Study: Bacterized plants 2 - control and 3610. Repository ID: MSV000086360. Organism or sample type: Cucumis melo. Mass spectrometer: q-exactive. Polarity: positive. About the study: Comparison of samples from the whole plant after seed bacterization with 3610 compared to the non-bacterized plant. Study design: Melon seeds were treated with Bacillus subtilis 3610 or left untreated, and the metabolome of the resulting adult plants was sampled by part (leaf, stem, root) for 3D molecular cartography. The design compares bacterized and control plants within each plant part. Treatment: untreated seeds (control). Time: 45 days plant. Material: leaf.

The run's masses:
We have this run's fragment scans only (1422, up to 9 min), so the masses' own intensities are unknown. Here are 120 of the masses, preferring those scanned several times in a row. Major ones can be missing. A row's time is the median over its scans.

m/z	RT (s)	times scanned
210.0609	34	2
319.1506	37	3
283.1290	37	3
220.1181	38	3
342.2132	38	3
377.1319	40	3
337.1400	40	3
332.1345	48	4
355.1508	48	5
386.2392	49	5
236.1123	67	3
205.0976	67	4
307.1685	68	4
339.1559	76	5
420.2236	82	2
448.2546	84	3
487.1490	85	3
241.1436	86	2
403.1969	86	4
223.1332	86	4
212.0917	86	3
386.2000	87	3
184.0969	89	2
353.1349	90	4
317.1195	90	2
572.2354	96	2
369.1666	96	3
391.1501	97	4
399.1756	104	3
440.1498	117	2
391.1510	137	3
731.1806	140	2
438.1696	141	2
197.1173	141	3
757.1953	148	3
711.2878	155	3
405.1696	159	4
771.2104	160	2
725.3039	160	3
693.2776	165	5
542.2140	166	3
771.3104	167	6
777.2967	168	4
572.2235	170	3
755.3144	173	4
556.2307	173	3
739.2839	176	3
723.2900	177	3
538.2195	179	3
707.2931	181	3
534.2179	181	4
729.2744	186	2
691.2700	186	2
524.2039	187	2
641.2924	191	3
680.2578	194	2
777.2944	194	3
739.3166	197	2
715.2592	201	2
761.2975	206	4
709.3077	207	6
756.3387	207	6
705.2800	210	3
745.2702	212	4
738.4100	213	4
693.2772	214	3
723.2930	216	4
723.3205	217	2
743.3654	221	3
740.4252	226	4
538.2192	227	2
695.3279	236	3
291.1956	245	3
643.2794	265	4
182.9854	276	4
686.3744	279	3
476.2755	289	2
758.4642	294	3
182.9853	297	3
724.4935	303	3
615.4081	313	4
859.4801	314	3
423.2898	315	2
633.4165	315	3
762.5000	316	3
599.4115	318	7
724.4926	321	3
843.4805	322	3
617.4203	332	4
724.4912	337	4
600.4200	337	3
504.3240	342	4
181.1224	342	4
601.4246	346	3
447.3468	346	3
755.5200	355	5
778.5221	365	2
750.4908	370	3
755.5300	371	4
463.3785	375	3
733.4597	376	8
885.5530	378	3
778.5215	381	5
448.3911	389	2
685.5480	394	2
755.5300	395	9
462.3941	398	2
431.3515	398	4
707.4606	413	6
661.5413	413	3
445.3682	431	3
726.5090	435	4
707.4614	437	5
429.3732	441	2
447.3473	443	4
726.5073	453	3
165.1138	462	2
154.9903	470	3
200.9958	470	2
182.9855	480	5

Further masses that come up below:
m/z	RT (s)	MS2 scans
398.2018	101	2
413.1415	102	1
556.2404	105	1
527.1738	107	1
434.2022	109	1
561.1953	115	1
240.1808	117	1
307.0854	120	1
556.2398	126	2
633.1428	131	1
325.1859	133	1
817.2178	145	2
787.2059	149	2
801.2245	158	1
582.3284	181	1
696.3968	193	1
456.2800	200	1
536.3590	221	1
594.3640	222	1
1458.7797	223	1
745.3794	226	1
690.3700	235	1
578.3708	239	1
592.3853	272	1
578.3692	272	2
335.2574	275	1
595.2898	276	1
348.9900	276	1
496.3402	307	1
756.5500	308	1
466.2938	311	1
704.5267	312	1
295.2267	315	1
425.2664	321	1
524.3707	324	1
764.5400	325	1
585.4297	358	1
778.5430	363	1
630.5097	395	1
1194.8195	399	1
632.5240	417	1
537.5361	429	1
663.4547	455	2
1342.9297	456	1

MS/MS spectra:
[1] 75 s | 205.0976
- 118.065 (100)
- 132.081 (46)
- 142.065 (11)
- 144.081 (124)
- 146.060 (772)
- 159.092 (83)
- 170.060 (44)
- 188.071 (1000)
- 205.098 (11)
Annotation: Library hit: Tryptophan; C11H12N2O2; [M+H]+; NC(Cc1c[nH]c2ccccc12)C(=O)O. Could also be O=C(O)CNCc1c[nH]c2ccccc12.
Peak formulas, by exact mass: 205.098 precursor | 188.071 C11H10NO2+ (NH3 lost) | 170.060 C11H8NO+ (H2O + NH3 lost) | 159.092 C10H11N2+ (CH2O2 lost) | 146.060 C9H8NO+ (C2H5NO lost) | 144.081 C10H10N+ (CH3NO2 lost) | 142.065 C10H8N+ (CH5NO2 lost) | 132.081 C9H10N+ (C2H3NO2 lost) | 118.065 C8H8N+ (C3H5NO2 lost)

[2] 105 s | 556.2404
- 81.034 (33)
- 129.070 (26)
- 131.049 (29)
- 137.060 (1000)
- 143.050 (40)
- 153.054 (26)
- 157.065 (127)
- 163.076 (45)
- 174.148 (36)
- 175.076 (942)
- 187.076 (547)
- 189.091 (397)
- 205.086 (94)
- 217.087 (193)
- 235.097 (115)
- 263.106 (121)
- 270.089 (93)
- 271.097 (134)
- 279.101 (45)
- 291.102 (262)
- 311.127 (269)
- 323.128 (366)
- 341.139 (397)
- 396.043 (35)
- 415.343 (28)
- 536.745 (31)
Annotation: Level 2: C26H34O12 | [M+NH4]+ | COc1cc(C(O)C2COC(c3ccc(OC4OC(CO)C(O)C(O)C4O)c(OC)c3)C2CO)ccc1O Regioisomers cannot be ruled out by MS2.
Peak formulas, by exact mass: 291.102 C19H15O3+ | 279.101 C18H15O3+ | 271.097 C16H15O4+ | 217.087 C13H13O3+ | 205.086 C12H13O3+ | 189.091 C12H13O2+ | 187.076 C12H11O2+ | 175.076 C11H11O2+ | 163.076 C10H11O2+ | 157.065 C11H9O+ | 153.054 C8H9O3+ | 137.060 C8H9O2+

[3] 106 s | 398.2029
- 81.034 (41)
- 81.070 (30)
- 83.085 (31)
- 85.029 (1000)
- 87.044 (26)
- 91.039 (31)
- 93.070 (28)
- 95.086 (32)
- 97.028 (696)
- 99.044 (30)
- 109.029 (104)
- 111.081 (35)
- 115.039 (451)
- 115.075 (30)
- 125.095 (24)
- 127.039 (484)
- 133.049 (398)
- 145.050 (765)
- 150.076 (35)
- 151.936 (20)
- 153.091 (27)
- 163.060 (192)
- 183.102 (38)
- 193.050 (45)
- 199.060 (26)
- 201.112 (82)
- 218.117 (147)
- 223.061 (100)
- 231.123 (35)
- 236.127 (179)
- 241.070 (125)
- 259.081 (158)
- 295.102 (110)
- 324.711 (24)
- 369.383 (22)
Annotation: [M+NH4]+ of C16H28O10; a weak lead is C=C(C)CCOC1OC(COC2OCC(O)C(O)C2O)C(O)C(O)C1O or something close to it.
Ranked candidates for C16H28O10 [M+NH4]+: C=C(C)CCOC1OC(COC2OCC(O)C(O)C2O)C(O)C(O)C1O, p=0.08 | C=C(C)CCOC1OC(COC2OC(CO)C(O)C2O)C(O)C(O)C1O, p=0.05 | CCC=CCOC1OC(COC2OCC(O)C(O)C2O)C(O)C(O)C1O, p=0.05 | not listed, p=0.82
Peak formulas, by exact mass: 295.102 C11H19O9+ | 236.127 C13H18NO3+ | 218.117 C13H16NO2+ | 201.112 C10H17O4+ | 193.050 C10H9O4+ | 163.060 C6H11O5+ | 145.050 C6H9O4+ | 133.049 C5H9O4+ | 127.039 C6H7O3+ | 115.039 C5H7O3+ | 109.029 C6H5O2+ | 97.028 C5H5O2+ | 85.029 C4H5O2+ | 81.034 C5H5O+

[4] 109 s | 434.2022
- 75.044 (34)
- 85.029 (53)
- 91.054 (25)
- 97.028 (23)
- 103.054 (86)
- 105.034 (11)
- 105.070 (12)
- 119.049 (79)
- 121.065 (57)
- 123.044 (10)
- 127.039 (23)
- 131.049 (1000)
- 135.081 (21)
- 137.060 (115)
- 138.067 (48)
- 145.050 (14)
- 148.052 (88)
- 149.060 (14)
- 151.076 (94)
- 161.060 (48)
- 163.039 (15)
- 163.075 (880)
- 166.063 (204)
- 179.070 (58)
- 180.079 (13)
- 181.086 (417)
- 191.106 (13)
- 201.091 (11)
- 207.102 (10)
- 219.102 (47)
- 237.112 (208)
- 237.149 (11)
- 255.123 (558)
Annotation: [M+NH4]+ of C19H28O10; a weak lead is COc1cc(C=CCO)ccc1OC(CO)COC1OC(CO)C(O)C(O)C1O or something close to it.
Ranked candidates for C19H28O10 [M+NH4]+: COc1cc(C=CCO)ccc1OC(CO)COC1OC(CO)C(O)C(O)C1O, p=0.28 | COc1cc(C=CCOC(CO)COC2OC(CO)C(O)C(O)C2O)ccc1O, p=0.13 | not listed, p=0.59
Peak formulas, by exact mass: 255.123 C13H19O5+ | 237.112 C13H17O4+ | 219.102 C13H15O3+ | 181.086 C10H13O3+ | 179.070 C10H11O3+ | 166.063 C9H10O3+• | 163.075 C10H11O2+ | 161.060 C10H9O2+ | 151.076 C9H11O2+ | 137.060 C8H9O2+ | 131.049 C9H7O+ | 121.065 C8H9O+ | 119.049 C8H7O+ | 103.054 C8H7+ | 85.029 C4H5O2+

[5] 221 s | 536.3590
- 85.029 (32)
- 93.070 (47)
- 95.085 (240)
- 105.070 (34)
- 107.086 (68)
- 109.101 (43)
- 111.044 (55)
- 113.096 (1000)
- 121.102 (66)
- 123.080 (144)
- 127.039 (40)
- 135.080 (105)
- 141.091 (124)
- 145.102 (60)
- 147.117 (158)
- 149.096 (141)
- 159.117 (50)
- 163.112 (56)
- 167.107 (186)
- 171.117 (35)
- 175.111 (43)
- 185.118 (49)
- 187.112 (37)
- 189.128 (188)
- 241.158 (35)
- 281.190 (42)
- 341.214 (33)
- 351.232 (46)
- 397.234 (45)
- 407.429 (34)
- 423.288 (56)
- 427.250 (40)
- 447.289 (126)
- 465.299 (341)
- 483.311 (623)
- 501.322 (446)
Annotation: Tentatively Cucurbitacin R, CC(C)(O)CCC(=O)C(C)(O)C1C(O)CC2(C)C3CC=C4C(CC(O)C(=O)C4(C)C)C3(C)C(=O)CC12C (C30H46O7, [M+NH4]+).
Ranked candidates for C30H46O7 [M+NH4]+: Cucurbitacin R, CC(C)(O)CCC(=O)C(C)(O)C1C(O)CC2(C)C3CC=C4C(CC(O)C(=O)C4(C)C)C3(C)C(=O)CC12C, p=0.55 | not listed, p=0.45
Peak formulas, by exact mass: 501.322 C30H45O6+ (H2O + NH3 lost) | 483.311 C30H43O5+ (2 H2O + NH3 lost) | 465.299 C30H41O4+ | 447.289 C30H39O3+ | 423.288 C28H39O3+ | 281.190 C20H25O+ | 189.128 C13H17O+ | 185.118 C10H17O3+ | 175.111 C12H15O+ | 167.107 C10H15O2+ | 163.112 C11H15O+ | 159.117 C12H15+ | 149.096 C10H13O+ | 147.117 C11H15+ | 145.102 C11H13+ | 141.091 C8H13O2+ | 135.080 C9H11O+ | 127.039 C6H7O3+ | 123.080 C8H11O+ | 121.102 C9H13+ | 113.096 C7H13O+ | 111.044 C6H7O2+ | 109.101 C8H13+ | 107.086 C8H11+ | 95.085 C7H11+ | 93.070 C7H9+

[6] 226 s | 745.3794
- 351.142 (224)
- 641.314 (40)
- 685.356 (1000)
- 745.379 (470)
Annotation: [M+Na]+ of C38H58O13; a weak lead is Arvenin II, CC(=O)OC(C)(C)CCC(=O)C(C)(O)C1C(O)CC2(C)C3CC=C4C(CC(OC5OC(CO)C(O)C(O)C5O)C(=O)C4(C)C)C3(C)C(=O)CC12C or something close to it. A better scan would help confirm this.
Ranked candidates for C38H58O13 [M+Na]+: Arvenin II, CC(=O)OC(C)(C)CCC(=O)C(C)(O)C1C(O)CC2(C)C3CC=C4C(CC(OC5OC(CO)C(O)C(O)C5O)C(=O)C4(C)C)C3(C)C(=O)CC12C, p=0.42 | not listed, p=0.58
Peak formulas, by exact mass: 745.379 precursor | 685.356 C36H54NaO11+ (C2H4O2 lost) | 351.142 C16H24NaO7+

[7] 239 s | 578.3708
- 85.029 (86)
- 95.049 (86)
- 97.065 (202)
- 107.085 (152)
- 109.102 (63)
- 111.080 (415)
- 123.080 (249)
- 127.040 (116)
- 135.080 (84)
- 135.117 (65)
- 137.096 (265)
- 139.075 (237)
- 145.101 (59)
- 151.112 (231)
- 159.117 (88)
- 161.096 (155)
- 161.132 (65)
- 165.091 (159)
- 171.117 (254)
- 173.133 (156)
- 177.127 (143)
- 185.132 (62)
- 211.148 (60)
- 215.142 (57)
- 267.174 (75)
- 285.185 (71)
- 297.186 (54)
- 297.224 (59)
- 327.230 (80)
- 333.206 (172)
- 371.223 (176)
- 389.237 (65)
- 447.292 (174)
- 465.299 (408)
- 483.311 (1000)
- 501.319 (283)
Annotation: Formula C32H48O8, ion [M+NH4]+. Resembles Cucurbitacin q1 (C1(O)C(O)CC2C(=CCC3C2(C)C(=O)CC2(C)C(C(C)(O)C(=O)C=CC(C)(C)OC(C)=O)C(O)CC32C)C1(C)C) but not peak for peak; possibly an isomer.
Peak formulas, by exact mass: 483.311 C30H43O5+ | 465.299 C30H41O4+ | 447.292 C30H39O3+ | 333.206 C20H29O4+ | 327.230 C22H31O2+ | 173.133 C13H17+ | 171.117 C13H15+ | 161.096 C11H13O+ | 159.117 C12H15+ | 151.112 C10H15O+ | 145.101 C11H13+ | 139.075 C8H11O2+ | 137.096 C9H13O+ | 135.080 C9H11O+ | 123.080 C8H11O+ | 111.080 C7H11O+ | 109.102 C8H13+ | 107.085 C8H11+ | 97.065 C6H9O+ | 95.049 C6H7O+

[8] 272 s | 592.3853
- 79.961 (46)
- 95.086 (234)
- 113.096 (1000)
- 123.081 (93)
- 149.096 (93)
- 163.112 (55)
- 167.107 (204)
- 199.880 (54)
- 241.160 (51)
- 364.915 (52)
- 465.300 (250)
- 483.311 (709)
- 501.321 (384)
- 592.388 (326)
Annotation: Tentatively CCC(=O)OC(C)(C)CCC(=O)C(C)(O)C1C(O)CC2(C)C3CC=C4C(CC(O)C(=O)C4(C)C)C3(C)C(=O)CC12C (C33H50O8, [M+NH4]+). Class: Steroids and steroid derivatives.
Ranked candidates for C33H50O8 [M+NH4]+: CCC(=O)OC(C)(C)CCC(=O)C(C)(O)C1C(O)CC2(C)C3CC=C4C(CC(O)C(=O)C4(C)C)C3(C)C(=O)CC12C, p=0.66 | not listed, p=0.34
Peak formulas, by exact mass: 592.388 precursor | 501.321 C30H45O6+ (C3H9NO2 lost) | 483.311 C30H43O5+ | 465.300 C30H41O4+ | 167.107 C10H15O2+ | 163.112 C11H15O+ | 149.096 C10H13O+ | 123.081 C8H11O+ | 113.096 C7H13O+ | 95.086 C7H11+

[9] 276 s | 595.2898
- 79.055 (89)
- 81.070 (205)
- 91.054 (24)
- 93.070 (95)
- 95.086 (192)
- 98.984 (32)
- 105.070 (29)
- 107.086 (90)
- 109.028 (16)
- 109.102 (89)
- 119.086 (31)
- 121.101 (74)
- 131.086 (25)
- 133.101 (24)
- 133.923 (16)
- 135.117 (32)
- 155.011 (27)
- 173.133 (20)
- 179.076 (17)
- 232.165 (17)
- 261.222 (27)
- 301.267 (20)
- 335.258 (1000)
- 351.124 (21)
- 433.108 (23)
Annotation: Likely the lipid LPI 18:3 (C27H47O12P, [M+H]+).
Peak formulas, by exact mass: 335.258 C21H35O3+ | 121.101 C9H13+ | 109.102 C8H13+ | 107.086 C8H11+ | 95.086 C7H11+ | 93.070 C7H9+ | 81.070 C6H9+ | 79.055 C6H7+

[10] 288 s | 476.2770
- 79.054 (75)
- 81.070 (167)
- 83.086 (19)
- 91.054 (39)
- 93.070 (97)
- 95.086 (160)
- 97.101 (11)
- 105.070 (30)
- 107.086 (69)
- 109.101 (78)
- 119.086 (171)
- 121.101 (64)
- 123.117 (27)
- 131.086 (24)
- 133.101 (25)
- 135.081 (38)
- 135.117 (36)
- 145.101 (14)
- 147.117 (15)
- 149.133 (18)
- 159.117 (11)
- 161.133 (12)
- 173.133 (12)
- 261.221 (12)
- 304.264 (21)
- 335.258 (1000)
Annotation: LPE 18:3, C23H42NO7P, [M+H]+; lysophosphatidylethanolamine by its class-specific fragments.
Peak formulas, by exact mass: 335.258 C21H35O3+ | 121.101 C9H13+ | 119.086 C9H11+ | 109.101 C8H13+ | 107.086 C8H11+ | 95.086 C7H11+ | 93.070 C7H9+ | 81.070 C6H9+ | 79.054 C6H7+

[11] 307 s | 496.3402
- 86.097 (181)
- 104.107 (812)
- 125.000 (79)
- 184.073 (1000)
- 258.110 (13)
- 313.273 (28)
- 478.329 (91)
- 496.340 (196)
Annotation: [M+H]+ of LPC 16:0, C24H50NO7P (rule-based lipid annotation).
Peak formulas, by exact mass: 496.340 precursor | 478.329 C24H49NO6P+ (H2O lost) | 184.073 C5H15NO4P+ | 125.000 C2H6O4P+ | 104.107 C5H14NO+ | 86.097 C5H12N+

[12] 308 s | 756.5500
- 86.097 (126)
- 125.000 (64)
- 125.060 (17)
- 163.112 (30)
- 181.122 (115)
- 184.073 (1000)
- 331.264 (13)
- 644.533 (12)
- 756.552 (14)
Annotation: Fragments are those of a phosphatidylcholine. Mass fits PC 34:3, C42H78NO8P, as [M+H]+. Sum composition; the individual chains are not resolved.
Peak formulas, by exact mass: 756.552 precursor | 184.073 C5H15NO4P+ | 181.122 C11H17O2+ | 125.000 C2H6O4P+ | 86.097 C5H12N+

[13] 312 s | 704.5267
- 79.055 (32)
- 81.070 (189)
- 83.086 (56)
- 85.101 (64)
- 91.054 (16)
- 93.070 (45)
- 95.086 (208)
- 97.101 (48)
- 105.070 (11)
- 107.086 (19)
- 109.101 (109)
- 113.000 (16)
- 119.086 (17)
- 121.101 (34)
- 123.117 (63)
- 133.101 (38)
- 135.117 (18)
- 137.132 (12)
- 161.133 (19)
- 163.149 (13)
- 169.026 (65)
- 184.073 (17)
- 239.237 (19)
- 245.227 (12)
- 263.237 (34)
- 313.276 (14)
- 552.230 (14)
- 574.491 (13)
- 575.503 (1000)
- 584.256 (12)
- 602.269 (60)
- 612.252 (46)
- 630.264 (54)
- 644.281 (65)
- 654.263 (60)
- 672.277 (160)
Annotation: [M+NH4]+ of C38H71O8P; a weak lead is CCCCCC=CCC=CCCCCCCCC(=O)OC(COC(=O)CCCCCCCCCCCCCCC)COP(=O)(O)OC or something close to it.
Peak formulas, by exact mass: 575.503 C37H67O4+ | 169.026 C4H10O5P+ | 123.117 C9H15+ | 109.101 C8H13+ | 97.101 C7H13+ | 95.086 C7H11+ | 93.070 C7H9+ | 85.101 C6H13+ | 83.086 C6H11+ | 81.070 C6H9+

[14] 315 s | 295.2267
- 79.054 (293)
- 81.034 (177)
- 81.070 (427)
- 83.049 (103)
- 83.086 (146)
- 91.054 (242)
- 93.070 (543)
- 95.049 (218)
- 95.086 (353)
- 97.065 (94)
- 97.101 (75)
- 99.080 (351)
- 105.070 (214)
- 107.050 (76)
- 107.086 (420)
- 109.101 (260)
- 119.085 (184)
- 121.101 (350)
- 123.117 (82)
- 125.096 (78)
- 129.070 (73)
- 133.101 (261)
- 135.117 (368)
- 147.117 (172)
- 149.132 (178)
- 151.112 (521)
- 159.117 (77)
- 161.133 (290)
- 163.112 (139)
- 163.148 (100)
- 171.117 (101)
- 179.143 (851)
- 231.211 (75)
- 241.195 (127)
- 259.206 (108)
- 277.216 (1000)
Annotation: A weak lead: FA 18:3;O, C18H30O3, [M+H]+.
Peak formulas, by exact mass: 277.216 C18H29O2+ (H2O lost) | 259.206 C18H27O+ (2 H2O lost) | 241.195 C18H25+ (3 H2O lost) | 231.211 C17H27+ (CH2O2 + H2O lost) | 179.143 C12H19O+ | 163.148 C12H19+ | 163.112 C11H15O+ | 161.133 C12H17+ | 159.117 C12H15+ | 151.112 C10H15O+ | 149.132 C11H17+ | 147.117 C11H15+ | 135.117 C10H15+ | 133.101 C10H13+ | 129.070 C10H9+ | 125.096 C8H13O+ | 123.117 C9H15+ | 121.101 C9H13+ | 119.085 C9H11+ | 109.101 C8H13+ | 107.086 C8H11+ | 107.050 C7H7O+ | 105.070 C8H9+ | 99.080 C6H11O+ | 97.101 C7H13+ | 97.065 C6H9O+ | 95.086 C7H11+ | 95.049 C6H7O+ | 93.070 C7H9+ | 91.054 C7H7+ | 83.086 C6H11+ | 83.049 C5H7O+ | 81.070 C6H9+ | 81.034 C5H5O+ | 79.054 C6H7+

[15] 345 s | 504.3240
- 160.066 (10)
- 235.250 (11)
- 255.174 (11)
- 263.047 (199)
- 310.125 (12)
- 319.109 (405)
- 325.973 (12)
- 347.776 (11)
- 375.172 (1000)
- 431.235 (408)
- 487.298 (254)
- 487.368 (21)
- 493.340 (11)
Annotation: Tentatively CC(C)(C)c1cc2c(c(C(C)(C)C)c1)OP(=O)(O)Oc1c(cc(C(C)(C)C)cc1C(C)(C)C)C2 (C29H43O4P, [M+NH4]+).
Ranked candidates for C29H43O4P [M+NH4]+: CC(C)(C)c1cc2c(c(C(C)(C)C)c1)OP(=O)(O)Oc1c(cc(C(C)(C)C)cc1C(C)(C)C)C2, p=0.63 | not listed, p=0.37
Peak formulas, by exact mass: 487.298 C29H44O4P+ (NH3 lost) | 431.235 C25H36O4P+ (C4H11N lost) | 375.172 C21H28O4P+ | 319.109 C17H20O4P+ | 263.047 C13H12O4P+

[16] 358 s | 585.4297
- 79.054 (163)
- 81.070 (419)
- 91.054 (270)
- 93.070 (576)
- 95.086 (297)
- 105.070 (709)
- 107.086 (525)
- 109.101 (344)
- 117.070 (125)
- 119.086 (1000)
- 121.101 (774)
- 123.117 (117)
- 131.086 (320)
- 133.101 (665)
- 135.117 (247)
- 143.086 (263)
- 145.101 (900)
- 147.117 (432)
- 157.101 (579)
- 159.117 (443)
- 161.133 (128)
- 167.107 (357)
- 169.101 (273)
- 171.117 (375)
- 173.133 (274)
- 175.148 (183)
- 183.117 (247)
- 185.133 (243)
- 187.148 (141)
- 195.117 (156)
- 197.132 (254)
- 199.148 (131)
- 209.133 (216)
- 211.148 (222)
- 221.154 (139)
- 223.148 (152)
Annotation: [M+H]+ of C40H56O3. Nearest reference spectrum Antheraxanthin, CC(C=CC=C(C)C=CC1=C(C)CC(O)CC1(C)C)=CC=CC=C(C)C=CC=C(C)C=CC12OC1(C)CC(O)CC2(C)C; the fit is partial, so an isomer is as likely.
Peak formulas, by exact mass: 223.148 C17H19+ | 221.154 C14H21O2+ | 211.148 C16H19+ | 209.133 C16H17+ | 199.148 C15H19+ | 197.132 C15H17+ | 195.117 C15H15+ | 187.148 C14H19+ | 185.133 C14H17+ | 183.117 C14H15+ | 175.148 C13H19+ | 173.133 C13H17+ | 171.117 C13H15+ | 169.101 C13H13+ | 161.133 C12H17+ | 159.117 C12H15+ | 157.101 C12H13+ | 147.117 C11H15+ | 145.101 C11H13+ | 143.086 C11H11+ | 135.117 C10H15+ | 133.101 C10H13+ | 131.086 C10H11+ | 121.101 C9H13+ | 119.086 C9H11+ | 109.101 C8H13+ | 107.086 C8H11+ | 105.070 C8H9+ | 95.086 C7H11+ | 93.070 C7H9+

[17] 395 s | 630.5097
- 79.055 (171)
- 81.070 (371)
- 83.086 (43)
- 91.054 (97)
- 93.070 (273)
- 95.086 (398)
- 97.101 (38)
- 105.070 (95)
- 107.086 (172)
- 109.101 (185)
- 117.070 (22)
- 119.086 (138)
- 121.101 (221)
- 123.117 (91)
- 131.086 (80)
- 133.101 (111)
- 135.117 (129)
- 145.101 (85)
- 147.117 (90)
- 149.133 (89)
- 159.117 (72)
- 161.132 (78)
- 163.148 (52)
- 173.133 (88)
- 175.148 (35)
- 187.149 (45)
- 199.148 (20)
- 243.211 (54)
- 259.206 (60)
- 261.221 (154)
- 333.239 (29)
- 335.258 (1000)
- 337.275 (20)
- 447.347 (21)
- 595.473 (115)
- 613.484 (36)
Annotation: diacylglycerol; DG 18:3_18:3; C39H64O5; [M+NH4]+. Double-bond positions are not determined.
Peak formulas, by exact mass: 595.473 C39H63O4+ (H2O + NH3 lost) | 335.258 C21H35O3+ | 261.221 C18H29O+ | 259.206 C18H27O+ | 243.211 C18H27+ | 187.149 C14H19+ | 173.133 C13H17+ | 163.148 C12H19+ | 161.132 C12H17+ | 159.117 C12H15+ | 149.133 C11H17+ | 147.117 C11H15+ | 145.101 C11H13+ | 135.117 C10H15+ | 133.101 C10H13+ | 131.086 C10H11+ | 123.117 C9H15+ | 121.101 C9H13+ | 119.086 C9H11+ | 109.101 C8H13+ | 107.086 C8H11+ | 105.070 C8H9+ | 95.086 C7H11+ | 93.070 C7H9+ | 91.054 C7H7+ | 83.086 C6H11+ | 81.070 C6H9+ | 79.055 C6H7+

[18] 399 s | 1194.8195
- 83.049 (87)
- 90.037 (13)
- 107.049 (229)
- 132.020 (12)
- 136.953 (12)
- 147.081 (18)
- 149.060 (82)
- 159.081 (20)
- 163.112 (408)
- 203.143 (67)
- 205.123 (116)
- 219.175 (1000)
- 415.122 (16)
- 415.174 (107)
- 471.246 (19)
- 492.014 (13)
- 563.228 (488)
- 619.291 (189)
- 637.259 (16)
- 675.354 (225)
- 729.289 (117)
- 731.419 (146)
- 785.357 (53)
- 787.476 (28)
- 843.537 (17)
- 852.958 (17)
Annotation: Likely Antioxidant 1010, CC(C)(C)c1cc(CCC(=O)OCC(COC(=O)CCc2cc(C(C)(C)C)c(O)c(C(C)(C)C)c2)(COC(=O)CCc2cc(C(C)(C)C)c(O)c(C(C)(C)C)c2)COC(=O)CCc2cc(C(C)(C)C)c(O)c(C(C)(C)C)c2)cc(C(C)(C)C)c1O (C73H108O12, [M+NH4]+).
Ranked candidates for C73H108O12 [M+NH4]+: Antioxidant 1010, CC(C)(C)c1cc(CCC(=O)OCC(COC(=O)CCc2cc(C(C)(C)C)c(O)c(C(C)(C)C)c2)(COC(=O)CCc2cc(C(C)(C)C)c(O)c(C(C)(C)C)c2)COC(=O)CCc2cc(C(C)(C)C)c(O)c(C(C)(C)C)c2)cc(C(C)(C)C)c1O, p=0.85 | not listed, p=0.15
Peak formulas, by exact mass: 785.357 C45H53O12+ | 729.289 C41H45O12+ | 675.354 C40H51O9+ | 415.174 C23H27O7+ | 219.175 C15H23O+ | 205.123 C13H17O2+ | 203.143 C14H19O+ | 163.112 C11H15O+ | 149.060 C9H9O2+ | 107.049 C7H7O+ hydroxybenzyl | 83.049 C5H7O+

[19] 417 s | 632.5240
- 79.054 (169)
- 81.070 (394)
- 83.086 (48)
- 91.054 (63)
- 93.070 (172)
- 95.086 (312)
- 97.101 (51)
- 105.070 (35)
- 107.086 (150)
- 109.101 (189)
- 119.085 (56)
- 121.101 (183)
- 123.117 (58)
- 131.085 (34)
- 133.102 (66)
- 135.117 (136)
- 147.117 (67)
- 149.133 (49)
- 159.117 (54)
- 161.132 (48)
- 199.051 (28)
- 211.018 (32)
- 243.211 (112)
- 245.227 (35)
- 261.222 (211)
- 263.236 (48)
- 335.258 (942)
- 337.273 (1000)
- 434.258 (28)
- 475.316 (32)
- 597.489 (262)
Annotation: DG 18:2_18:3, C39H66O5, [M+NH4]+; diacylglycerol by its class-specific fragments.
Peak formulas, by exact mass: 597.489 C39H65O4+ (H2O + NH3 lost) | 337.273 C21H37O3+ | 335.258 C21H35O3+ | 263.236 C18H31O+ | 261.222 C18H29O+ | 243.211 C18H27+ | 161.132 C12H17+ | 159.117 C12H15+ | 149.133 C11H17+ | 147.117 C11H15+ | 135.117 C10H15+ | 133.102 C10H13+ | 123.117 C9H15+ | 121.101 C9H13+ | 119.085 C9H11+ | 109.101 C8H13+ | 107.086 C8H11+ | 97.101 C7H13+ | 95.086 C7H11+ | 93.070 C7H9+ | 91.054 C7H7+ | 83.086 C6H11+ | 81.070 C6H9+ | 79.054 C6H7+

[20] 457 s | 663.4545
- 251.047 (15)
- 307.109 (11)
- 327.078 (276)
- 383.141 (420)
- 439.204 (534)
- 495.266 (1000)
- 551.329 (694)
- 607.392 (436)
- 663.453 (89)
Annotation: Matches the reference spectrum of Tris(2,4-di-tert-butylphenyl)phosphate. Formula C42H63O4P, ion [M+H]+, structure CC(C)(C)c1ccc(OP(=O)(Oc2ccc(C(C)(C)C)cc2C(C)(C)C)Oc2ccc(C(C)(C)C)cc2C(C)(C)C)c(C(C)(C)C)c1.
Peak formulas, by exact mass: 663.453 precursor | 607.392 C38H56O4P+ (C4H8 lost) | 551.329 C34H48O4P+ | 495.266 C30H40O4P+ | 439.204 C26H32O4P+ | 383.141 C22H24O4P+

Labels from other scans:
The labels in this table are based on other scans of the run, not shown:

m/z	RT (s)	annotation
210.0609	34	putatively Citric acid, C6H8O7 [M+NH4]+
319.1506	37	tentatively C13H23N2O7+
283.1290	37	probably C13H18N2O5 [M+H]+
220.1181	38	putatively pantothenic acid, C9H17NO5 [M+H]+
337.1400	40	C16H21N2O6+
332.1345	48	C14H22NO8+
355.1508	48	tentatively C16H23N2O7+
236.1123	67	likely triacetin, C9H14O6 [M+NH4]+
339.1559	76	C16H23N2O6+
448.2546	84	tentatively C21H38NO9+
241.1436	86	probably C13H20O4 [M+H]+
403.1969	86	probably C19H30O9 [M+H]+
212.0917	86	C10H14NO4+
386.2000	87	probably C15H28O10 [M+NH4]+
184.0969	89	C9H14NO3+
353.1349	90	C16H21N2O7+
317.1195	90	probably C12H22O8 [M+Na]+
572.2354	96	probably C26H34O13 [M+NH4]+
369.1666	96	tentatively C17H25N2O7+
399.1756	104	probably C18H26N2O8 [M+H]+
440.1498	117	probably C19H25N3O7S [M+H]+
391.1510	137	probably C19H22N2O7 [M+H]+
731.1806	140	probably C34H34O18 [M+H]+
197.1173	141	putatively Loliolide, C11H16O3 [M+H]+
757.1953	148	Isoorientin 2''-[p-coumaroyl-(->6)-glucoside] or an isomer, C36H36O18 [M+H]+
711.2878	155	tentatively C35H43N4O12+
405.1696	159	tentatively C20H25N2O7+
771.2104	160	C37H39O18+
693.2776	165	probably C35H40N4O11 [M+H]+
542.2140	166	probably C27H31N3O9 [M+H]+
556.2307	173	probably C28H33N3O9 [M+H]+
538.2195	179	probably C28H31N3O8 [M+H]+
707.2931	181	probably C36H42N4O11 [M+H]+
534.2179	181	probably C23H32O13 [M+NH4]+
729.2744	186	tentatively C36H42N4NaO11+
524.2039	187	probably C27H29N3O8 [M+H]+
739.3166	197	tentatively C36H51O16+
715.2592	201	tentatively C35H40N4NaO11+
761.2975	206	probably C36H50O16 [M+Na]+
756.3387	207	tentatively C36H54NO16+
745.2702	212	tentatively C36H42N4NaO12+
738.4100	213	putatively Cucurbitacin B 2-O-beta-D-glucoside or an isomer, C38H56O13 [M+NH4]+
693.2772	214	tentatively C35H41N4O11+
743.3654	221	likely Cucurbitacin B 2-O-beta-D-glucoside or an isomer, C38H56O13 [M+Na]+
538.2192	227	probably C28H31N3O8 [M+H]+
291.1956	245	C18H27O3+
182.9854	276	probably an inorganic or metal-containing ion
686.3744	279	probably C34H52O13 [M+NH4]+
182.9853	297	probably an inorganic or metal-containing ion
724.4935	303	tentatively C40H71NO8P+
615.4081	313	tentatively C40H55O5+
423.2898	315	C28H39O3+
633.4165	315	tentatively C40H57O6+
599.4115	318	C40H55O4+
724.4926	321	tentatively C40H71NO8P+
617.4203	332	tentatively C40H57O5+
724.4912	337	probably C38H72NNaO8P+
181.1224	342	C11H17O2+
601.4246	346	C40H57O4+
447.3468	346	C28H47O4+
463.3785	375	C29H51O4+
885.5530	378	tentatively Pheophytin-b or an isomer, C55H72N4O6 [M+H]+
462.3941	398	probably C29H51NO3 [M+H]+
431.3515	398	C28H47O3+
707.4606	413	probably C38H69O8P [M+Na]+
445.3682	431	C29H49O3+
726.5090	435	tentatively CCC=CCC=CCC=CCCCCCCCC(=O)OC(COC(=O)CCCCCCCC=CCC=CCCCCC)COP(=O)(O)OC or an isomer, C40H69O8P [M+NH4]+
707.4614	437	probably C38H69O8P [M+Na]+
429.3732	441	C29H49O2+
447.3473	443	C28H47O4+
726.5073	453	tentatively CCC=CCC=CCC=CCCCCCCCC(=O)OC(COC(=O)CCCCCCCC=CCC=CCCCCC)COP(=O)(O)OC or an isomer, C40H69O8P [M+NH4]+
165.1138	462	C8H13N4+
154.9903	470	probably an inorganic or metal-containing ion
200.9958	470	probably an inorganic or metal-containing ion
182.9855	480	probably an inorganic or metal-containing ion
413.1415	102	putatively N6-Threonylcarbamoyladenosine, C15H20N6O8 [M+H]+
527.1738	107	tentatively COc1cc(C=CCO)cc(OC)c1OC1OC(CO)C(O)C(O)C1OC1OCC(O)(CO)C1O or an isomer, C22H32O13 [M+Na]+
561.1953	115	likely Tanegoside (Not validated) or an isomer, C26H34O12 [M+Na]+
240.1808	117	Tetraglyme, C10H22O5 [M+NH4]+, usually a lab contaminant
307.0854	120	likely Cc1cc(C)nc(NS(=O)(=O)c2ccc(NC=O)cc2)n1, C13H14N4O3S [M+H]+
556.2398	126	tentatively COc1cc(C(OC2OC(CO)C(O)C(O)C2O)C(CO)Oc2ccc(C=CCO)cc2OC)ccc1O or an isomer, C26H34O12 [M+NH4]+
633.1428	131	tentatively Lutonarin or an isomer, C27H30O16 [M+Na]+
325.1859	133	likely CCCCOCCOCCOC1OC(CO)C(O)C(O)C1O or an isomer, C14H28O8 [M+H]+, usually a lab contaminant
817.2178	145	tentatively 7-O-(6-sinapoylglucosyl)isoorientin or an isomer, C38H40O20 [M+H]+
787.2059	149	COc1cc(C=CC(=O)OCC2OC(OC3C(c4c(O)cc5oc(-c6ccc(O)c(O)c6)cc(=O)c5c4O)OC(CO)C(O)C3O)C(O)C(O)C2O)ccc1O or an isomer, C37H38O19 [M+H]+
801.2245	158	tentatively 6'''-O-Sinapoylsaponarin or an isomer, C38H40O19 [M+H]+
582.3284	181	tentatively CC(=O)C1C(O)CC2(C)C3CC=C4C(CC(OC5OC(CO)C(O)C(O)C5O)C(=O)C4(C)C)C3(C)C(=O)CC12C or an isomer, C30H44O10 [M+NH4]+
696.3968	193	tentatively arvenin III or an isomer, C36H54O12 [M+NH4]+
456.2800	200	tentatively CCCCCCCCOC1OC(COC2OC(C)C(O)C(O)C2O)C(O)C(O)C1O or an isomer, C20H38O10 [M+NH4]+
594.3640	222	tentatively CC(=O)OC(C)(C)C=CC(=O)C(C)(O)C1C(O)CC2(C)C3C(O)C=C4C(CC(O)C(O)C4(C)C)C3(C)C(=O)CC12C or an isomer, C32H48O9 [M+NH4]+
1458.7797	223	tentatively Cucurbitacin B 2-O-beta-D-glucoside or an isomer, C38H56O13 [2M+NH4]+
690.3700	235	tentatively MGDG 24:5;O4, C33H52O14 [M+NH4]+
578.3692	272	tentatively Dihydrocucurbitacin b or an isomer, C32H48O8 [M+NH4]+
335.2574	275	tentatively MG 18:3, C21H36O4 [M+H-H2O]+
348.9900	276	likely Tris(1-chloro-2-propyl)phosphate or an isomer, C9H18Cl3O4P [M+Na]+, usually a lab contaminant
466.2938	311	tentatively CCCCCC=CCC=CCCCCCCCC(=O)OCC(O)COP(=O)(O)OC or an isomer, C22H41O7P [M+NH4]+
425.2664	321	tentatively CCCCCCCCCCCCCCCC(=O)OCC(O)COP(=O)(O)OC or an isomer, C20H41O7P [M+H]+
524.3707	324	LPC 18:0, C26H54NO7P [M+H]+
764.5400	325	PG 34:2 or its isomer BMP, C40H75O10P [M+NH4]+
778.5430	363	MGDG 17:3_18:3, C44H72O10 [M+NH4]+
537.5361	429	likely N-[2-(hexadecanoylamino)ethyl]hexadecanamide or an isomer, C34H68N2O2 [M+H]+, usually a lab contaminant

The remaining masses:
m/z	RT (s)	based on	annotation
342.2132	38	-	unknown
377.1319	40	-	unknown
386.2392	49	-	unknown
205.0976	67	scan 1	putatively Tryptophan or an isomer, C11H12N2O2 [M+H]+
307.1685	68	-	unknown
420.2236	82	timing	probably [M+NH4]+ of the molecule that gives 403.1969 (C19H30O9)
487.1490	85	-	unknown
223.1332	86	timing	probably [M+H-H2O]+ of the molecule that gives 241.1436 (C13H20O4)
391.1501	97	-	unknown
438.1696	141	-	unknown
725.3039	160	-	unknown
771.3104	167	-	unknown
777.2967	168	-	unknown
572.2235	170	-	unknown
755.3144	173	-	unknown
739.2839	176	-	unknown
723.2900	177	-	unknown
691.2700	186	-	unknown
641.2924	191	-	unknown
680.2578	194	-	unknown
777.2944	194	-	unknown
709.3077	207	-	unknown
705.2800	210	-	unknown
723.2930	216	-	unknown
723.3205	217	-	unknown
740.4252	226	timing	probably [M+NH4]+ of the molecule that gives 745.3794 (tentatively Arvenin II or an isomer)
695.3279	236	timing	probably [M+Na]+ of the molecule that gives 690.3700 (tentatively MGDG 24:5;O4)
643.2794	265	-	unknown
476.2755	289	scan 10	LPE 18:3, C23H42NO7P [M+H]+
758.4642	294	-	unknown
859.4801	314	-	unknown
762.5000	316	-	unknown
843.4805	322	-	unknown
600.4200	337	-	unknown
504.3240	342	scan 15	tentatively CC(C)(C)c1cc2c(c(C(C)(C)C)c1)OP(=O)(O)Oc1c(cc(C(C)(C)C)cc1C(C)(C)C)C2, C29H43O4P [M+NH4]+, usually a lab contaminant
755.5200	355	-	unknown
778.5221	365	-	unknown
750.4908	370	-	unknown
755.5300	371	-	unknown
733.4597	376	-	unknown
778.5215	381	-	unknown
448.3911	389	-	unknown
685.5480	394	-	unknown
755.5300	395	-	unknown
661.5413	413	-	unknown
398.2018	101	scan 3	tentatively C=C(C)CCOC1OC(COC2OCC(O)C(O)C2O)C(O)C(O)C1O or an isomer, C16H28O10 [M+NH4]+
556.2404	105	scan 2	putatively COc1cc(C(O)C2COC(c3ccc(OC4OC(CO)C(O)C(O)C4O)c(OC)c3)C2CO)ccc1O or an isomer, C26H34O12 [M+NH4]+
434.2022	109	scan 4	tentatively COc1cc(C=CCO)ccc1OC(CO)COC1OC(CO)C(O)C(O)C1O or an isomer, C19H28O10 [M+NH4]+
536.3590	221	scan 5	tentatively Cucurbitacin R, C30H46O7 [M+NH4]+
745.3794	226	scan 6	tentatively Arvenin II or an isomer, C38H58O13 [M+Na]+
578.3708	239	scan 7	tentatively Cucurbitacin q1 or an isomer, C32H48O8 [M+NH4]+
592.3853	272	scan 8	tentatively CCC(=O)OC(C)(C)CCC(=O)C(C)(O)C1C(O)CC2(C)C3CC=C4C(CC(O)C(=O)C4(C)C)C3(C)C(=O)CC12C, C33H50O8 [M+NH4]+
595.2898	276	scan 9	likely LPI 18:3, C27H47O12P [M+H]+
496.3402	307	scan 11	LPC 16:0, C24H50NO7P [M+H]+
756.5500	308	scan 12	PC 34:3, C42H78NO8P [M+H]+
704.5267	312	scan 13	tentatively CCCCCC=CCC=CCCCCCCCC(=O)OC(COC(=O)CCCCCCCCCCCCCCC)COP(=O)(O)OC or an isomer, C38H71O8P [M+NH4]+
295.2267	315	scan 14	tentatively FA 18:3;O, C18H30O3 [M+H]+
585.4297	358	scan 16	tentatively Antheraxanthin or an isomer, C40H56O3 [M+H]+
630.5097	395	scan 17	DG 18:3_18:3, C39H64O5 [M+NH4]+
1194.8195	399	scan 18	likely Antioxidant 1010, C73H108O12 [M+NH4]+, usually a lab contaminant
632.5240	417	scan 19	DG 18:2_18:3, C39H66O5 [M+NH4]+
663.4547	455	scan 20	putatively Tris(2,4-di-tert-butylphenyl)phosphate, C42H63O4P [M+H]+, usually a lab contaminant
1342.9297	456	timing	probably [2M+NH4]+ of the molecule that gives 663.4547 (putatively Tris(2,4-di-tert-butylphenyl)phosphate), usually a lab contaminant

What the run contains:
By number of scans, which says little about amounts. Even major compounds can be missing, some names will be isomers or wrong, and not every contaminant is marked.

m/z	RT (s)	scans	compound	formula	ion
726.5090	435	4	tentatively CCC=CCC=CCC=CCCCCCCCC(=O)OC(COC(=O)CCCCCCCC=CCC=CCCCCC)COP(=O)(O)OC or an isomer	C40H69O8P	[M+NH4]+
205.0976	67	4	putatively Tryptophan or an isomer	C11H12N2O2	[M+H]+
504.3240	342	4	tentatively CC(C)(C)c1cc2c(c(C(C)(C)C)c1)OP(=O)(O)Oc1c(cc(C(C)(C)C)cc1C(C)(C)C)C2, usually a lab contaminant	C29H43O4P	[M+NH4]+
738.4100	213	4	putatively Cucurbitacin B 2-O-beta-D-glucoside or an isomer	C38H56O13	[M+NH4]+
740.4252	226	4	tentatively Arvenin II or an isomer	C38H58O13	probably [M+NH4]+
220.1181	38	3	putatively pantothenic acid	C9H17NO5	[M+H]+
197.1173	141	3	putatively Loliolide	C11H16O3	[M+H]+
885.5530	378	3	tentatively Pheophytin-b or an isomer	C55H72N4O6	[M+H]+
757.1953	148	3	Isoorientin 2''-[p-coumaroyl-(->6)-glucoside] or an isomer	C36H36O18	[M+H]+
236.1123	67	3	likely triacetin	C9H14O6	[M+NH4]+
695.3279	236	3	tentatively MGDG 24:5;O4	C33H52O14	probably [M+Na]+
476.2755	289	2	LPE 18:3	C23H42NO7P	[M+H]+
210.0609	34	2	putatively Citric acid	C6H8O7	[M+NH4]+
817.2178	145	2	tentatively 7-O-(6-sinapoylglucosyl)isoorientin or an isomer	C38H40O20	[M+H]+
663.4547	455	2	putatively Tris(2,4-di-tert-butylphenyl)phosphate, usually a lab contaminant	C42H63O4P	[M+H]+
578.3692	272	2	tentatively Dihydrocucurbitacin b or an isomer	C32H48O8	[M+NH4]+
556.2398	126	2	tentatively COc1cc(C(OC2OC(CO)C(O)C(O)C2O)C(CO)Oc2ccc(C=CCO)cc2OC)ccc1O or an isomer	C26H34O12	[M+NH4]+
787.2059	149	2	COc1cc(C=CC(=O)OCC2OC(OC3C(c4c(O)cc5oc(-c6ccc(O)c(O)c6)cc(=O)c5c4O)OC(CO)C(O)C3O)C(O)C(O)C2O)ccc1O or an isomer	C37H38O19	[M+H]+
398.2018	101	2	tentatively C=C(C)CCOC1OC(COC2OCC(O)C(O)C2O)C(O)C(O)C1O or an isomer	C16H28O10	[M+NH4]+
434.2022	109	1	tentatively COc1cc(C=CCO)ccc1OC(CO)COC1OC(CO)C(O)C(O)C1O or an isomer	C19H28O10	[M+NH4]+
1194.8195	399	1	likely Antioxidant 1010, usually a lab contaminant	C73H108O12	[M+NH4]+
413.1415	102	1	putatively N6-Threonylcarbamoyladenosine	C15H20N6O8	[M+H]+
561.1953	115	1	likely Tanegoside (Not validated) or an isomer	C26H34O12	[M+Na]+
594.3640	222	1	tentatively CC(=O)OC(C)(C)C=CC(=O)C(C)(O)C1C(O)CC2(C)C3C(O)C=C4C(CC(O)C(O)C4(C)C)C3(C)C(=O)CC12C or an isomer	C32H48O9	[M+NH4]+
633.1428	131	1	tentatively Lutonarin or an isomer	C27H30O16	[M+Na]+
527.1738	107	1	tentatively COc1cc(C=CCO)cc(OC)c1OC1OC(CO)C(O)C(O)C1OC1OCC(O)(CO)C1O or an isomer	C22H32O13	[M+Na]+
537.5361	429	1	likely N-[2-(hexadecanoylamino)ethyl]hexadecanamide or an isomer, usually a lab contaminant	C34H68N2O2	[M+H]+
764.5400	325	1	PG 34:2 or its isomer BMP	C40H75O10P	[M+NH4]+
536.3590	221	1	tentatively Cucurbitacin R	C30H46O7	[M+NH4]+
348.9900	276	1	likely Tris(1-chloro-2-propyl)phosphate or an isomer, usually a lab contaminant	C9H18Cl3O4P	[M+Na]+
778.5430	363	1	MGDG 17:3_18:3	C44H72O10	[M+NH4]+
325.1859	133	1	likely CCCCOCCOCCOC1OC(CO)C(O)C(O)C1O or an isomer, usually a lab contaminant	C14H28O8	[M+H]+
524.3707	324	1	LPC 18:0	C26H54NO7P	[M+H]+
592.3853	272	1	tentatively CCC(=O)OC(C)(C)CCC(=O)C(C)(O)C1C(O)CC2(C)C3CC=C4C(CC(O)C(=O)C4(C)C)C3(C)C(=O)CC12C	C33H50O8	[M+NH4]+
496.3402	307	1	LPC 16:0	C24H50NO7P	[M+H]+
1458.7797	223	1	tentatively Cucurbitacin B 2-O-beta-D-glucoside or an isomer	C38H56O13	[2M+NH4]+
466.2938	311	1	tentatively CCCCCC=CCC=CCCCCCCCC(=O)OCC(O)COP(=O)(O)OC or an isomer	C22H41O7P	[M+NH4]+
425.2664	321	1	tentatively CCCCCCCCCCCCCCCC(=O)OCC(O)COP(=O)(O)OC or an isomer	C20H41O7P	[M+H]+
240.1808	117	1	Tetraglyme, usually a lab contaminant	C10H22O5	[M+NH4]+
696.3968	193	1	tentatively arvenin III or an isomer	C36H54O12	[M+NH4]+
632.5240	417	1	DG 18:2_18:3	C39H66O5	[M+NH4]+
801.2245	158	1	tentatively 6'''-O-Sinapoylsaponarin or an isomer	C38H40O19	[M+H]+
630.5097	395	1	DG 18:3_18:3	C39H64O5	[M+NH4]+
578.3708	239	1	tentatively Cucurbitacin q1 or an isomer	C32H48O8	[M+NH4]+
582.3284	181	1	tentatively CC(=O)C1C(O)CC2(C)C3CC=C4C(CC(OC5OC(CO)C(O)C(O)C5O)C(=O)C4(C)C)C3(C)C(=O)CC12C or an isomer	C30H44O10	[M+NH4]+
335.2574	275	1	tentatively MG 18:3	C21H36O4	[M+H-H2O]+
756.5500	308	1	PC 34:3	C42H78NO8P	[M+H]+
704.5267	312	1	tentatively CCCCCC=CCC=CCCCCCCCC(=O)OC(COC(=O)CCCCCCCCCCCCCCC)COP(=O)(O)OC or an isomer	C38H71O8P	[M+NH4]+
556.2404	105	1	putatively COc1cc(C(O)C2COC(c3ccc(OC4OC(CO)C(O)C(O)C4O)c(OC)c3)C2CO)ccc1O or an isomer	C26H34O12	[M+NH4]+
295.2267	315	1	tentatively FA 18:3;O	C18H30O3	[M+H]+
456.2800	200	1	tentatively CCCCCCCCOC1OC(COC2OC(C)C(O)C(O)C2O)C(O)C(O)C1O or an isomer	C20H38O10	[M+NH4]+
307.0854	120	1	likely Cc1cc(C)nc(NS(=O)(=O)c2ccc(NC=O)cc2)n1	C13H14N4O3S	[M+H]+
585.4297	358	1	tentatively Antheraxanthin or an isomer	C40H56O3	[M+H]+
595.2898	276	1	likely LPI 18:3	C27H47O12P	[M+H]+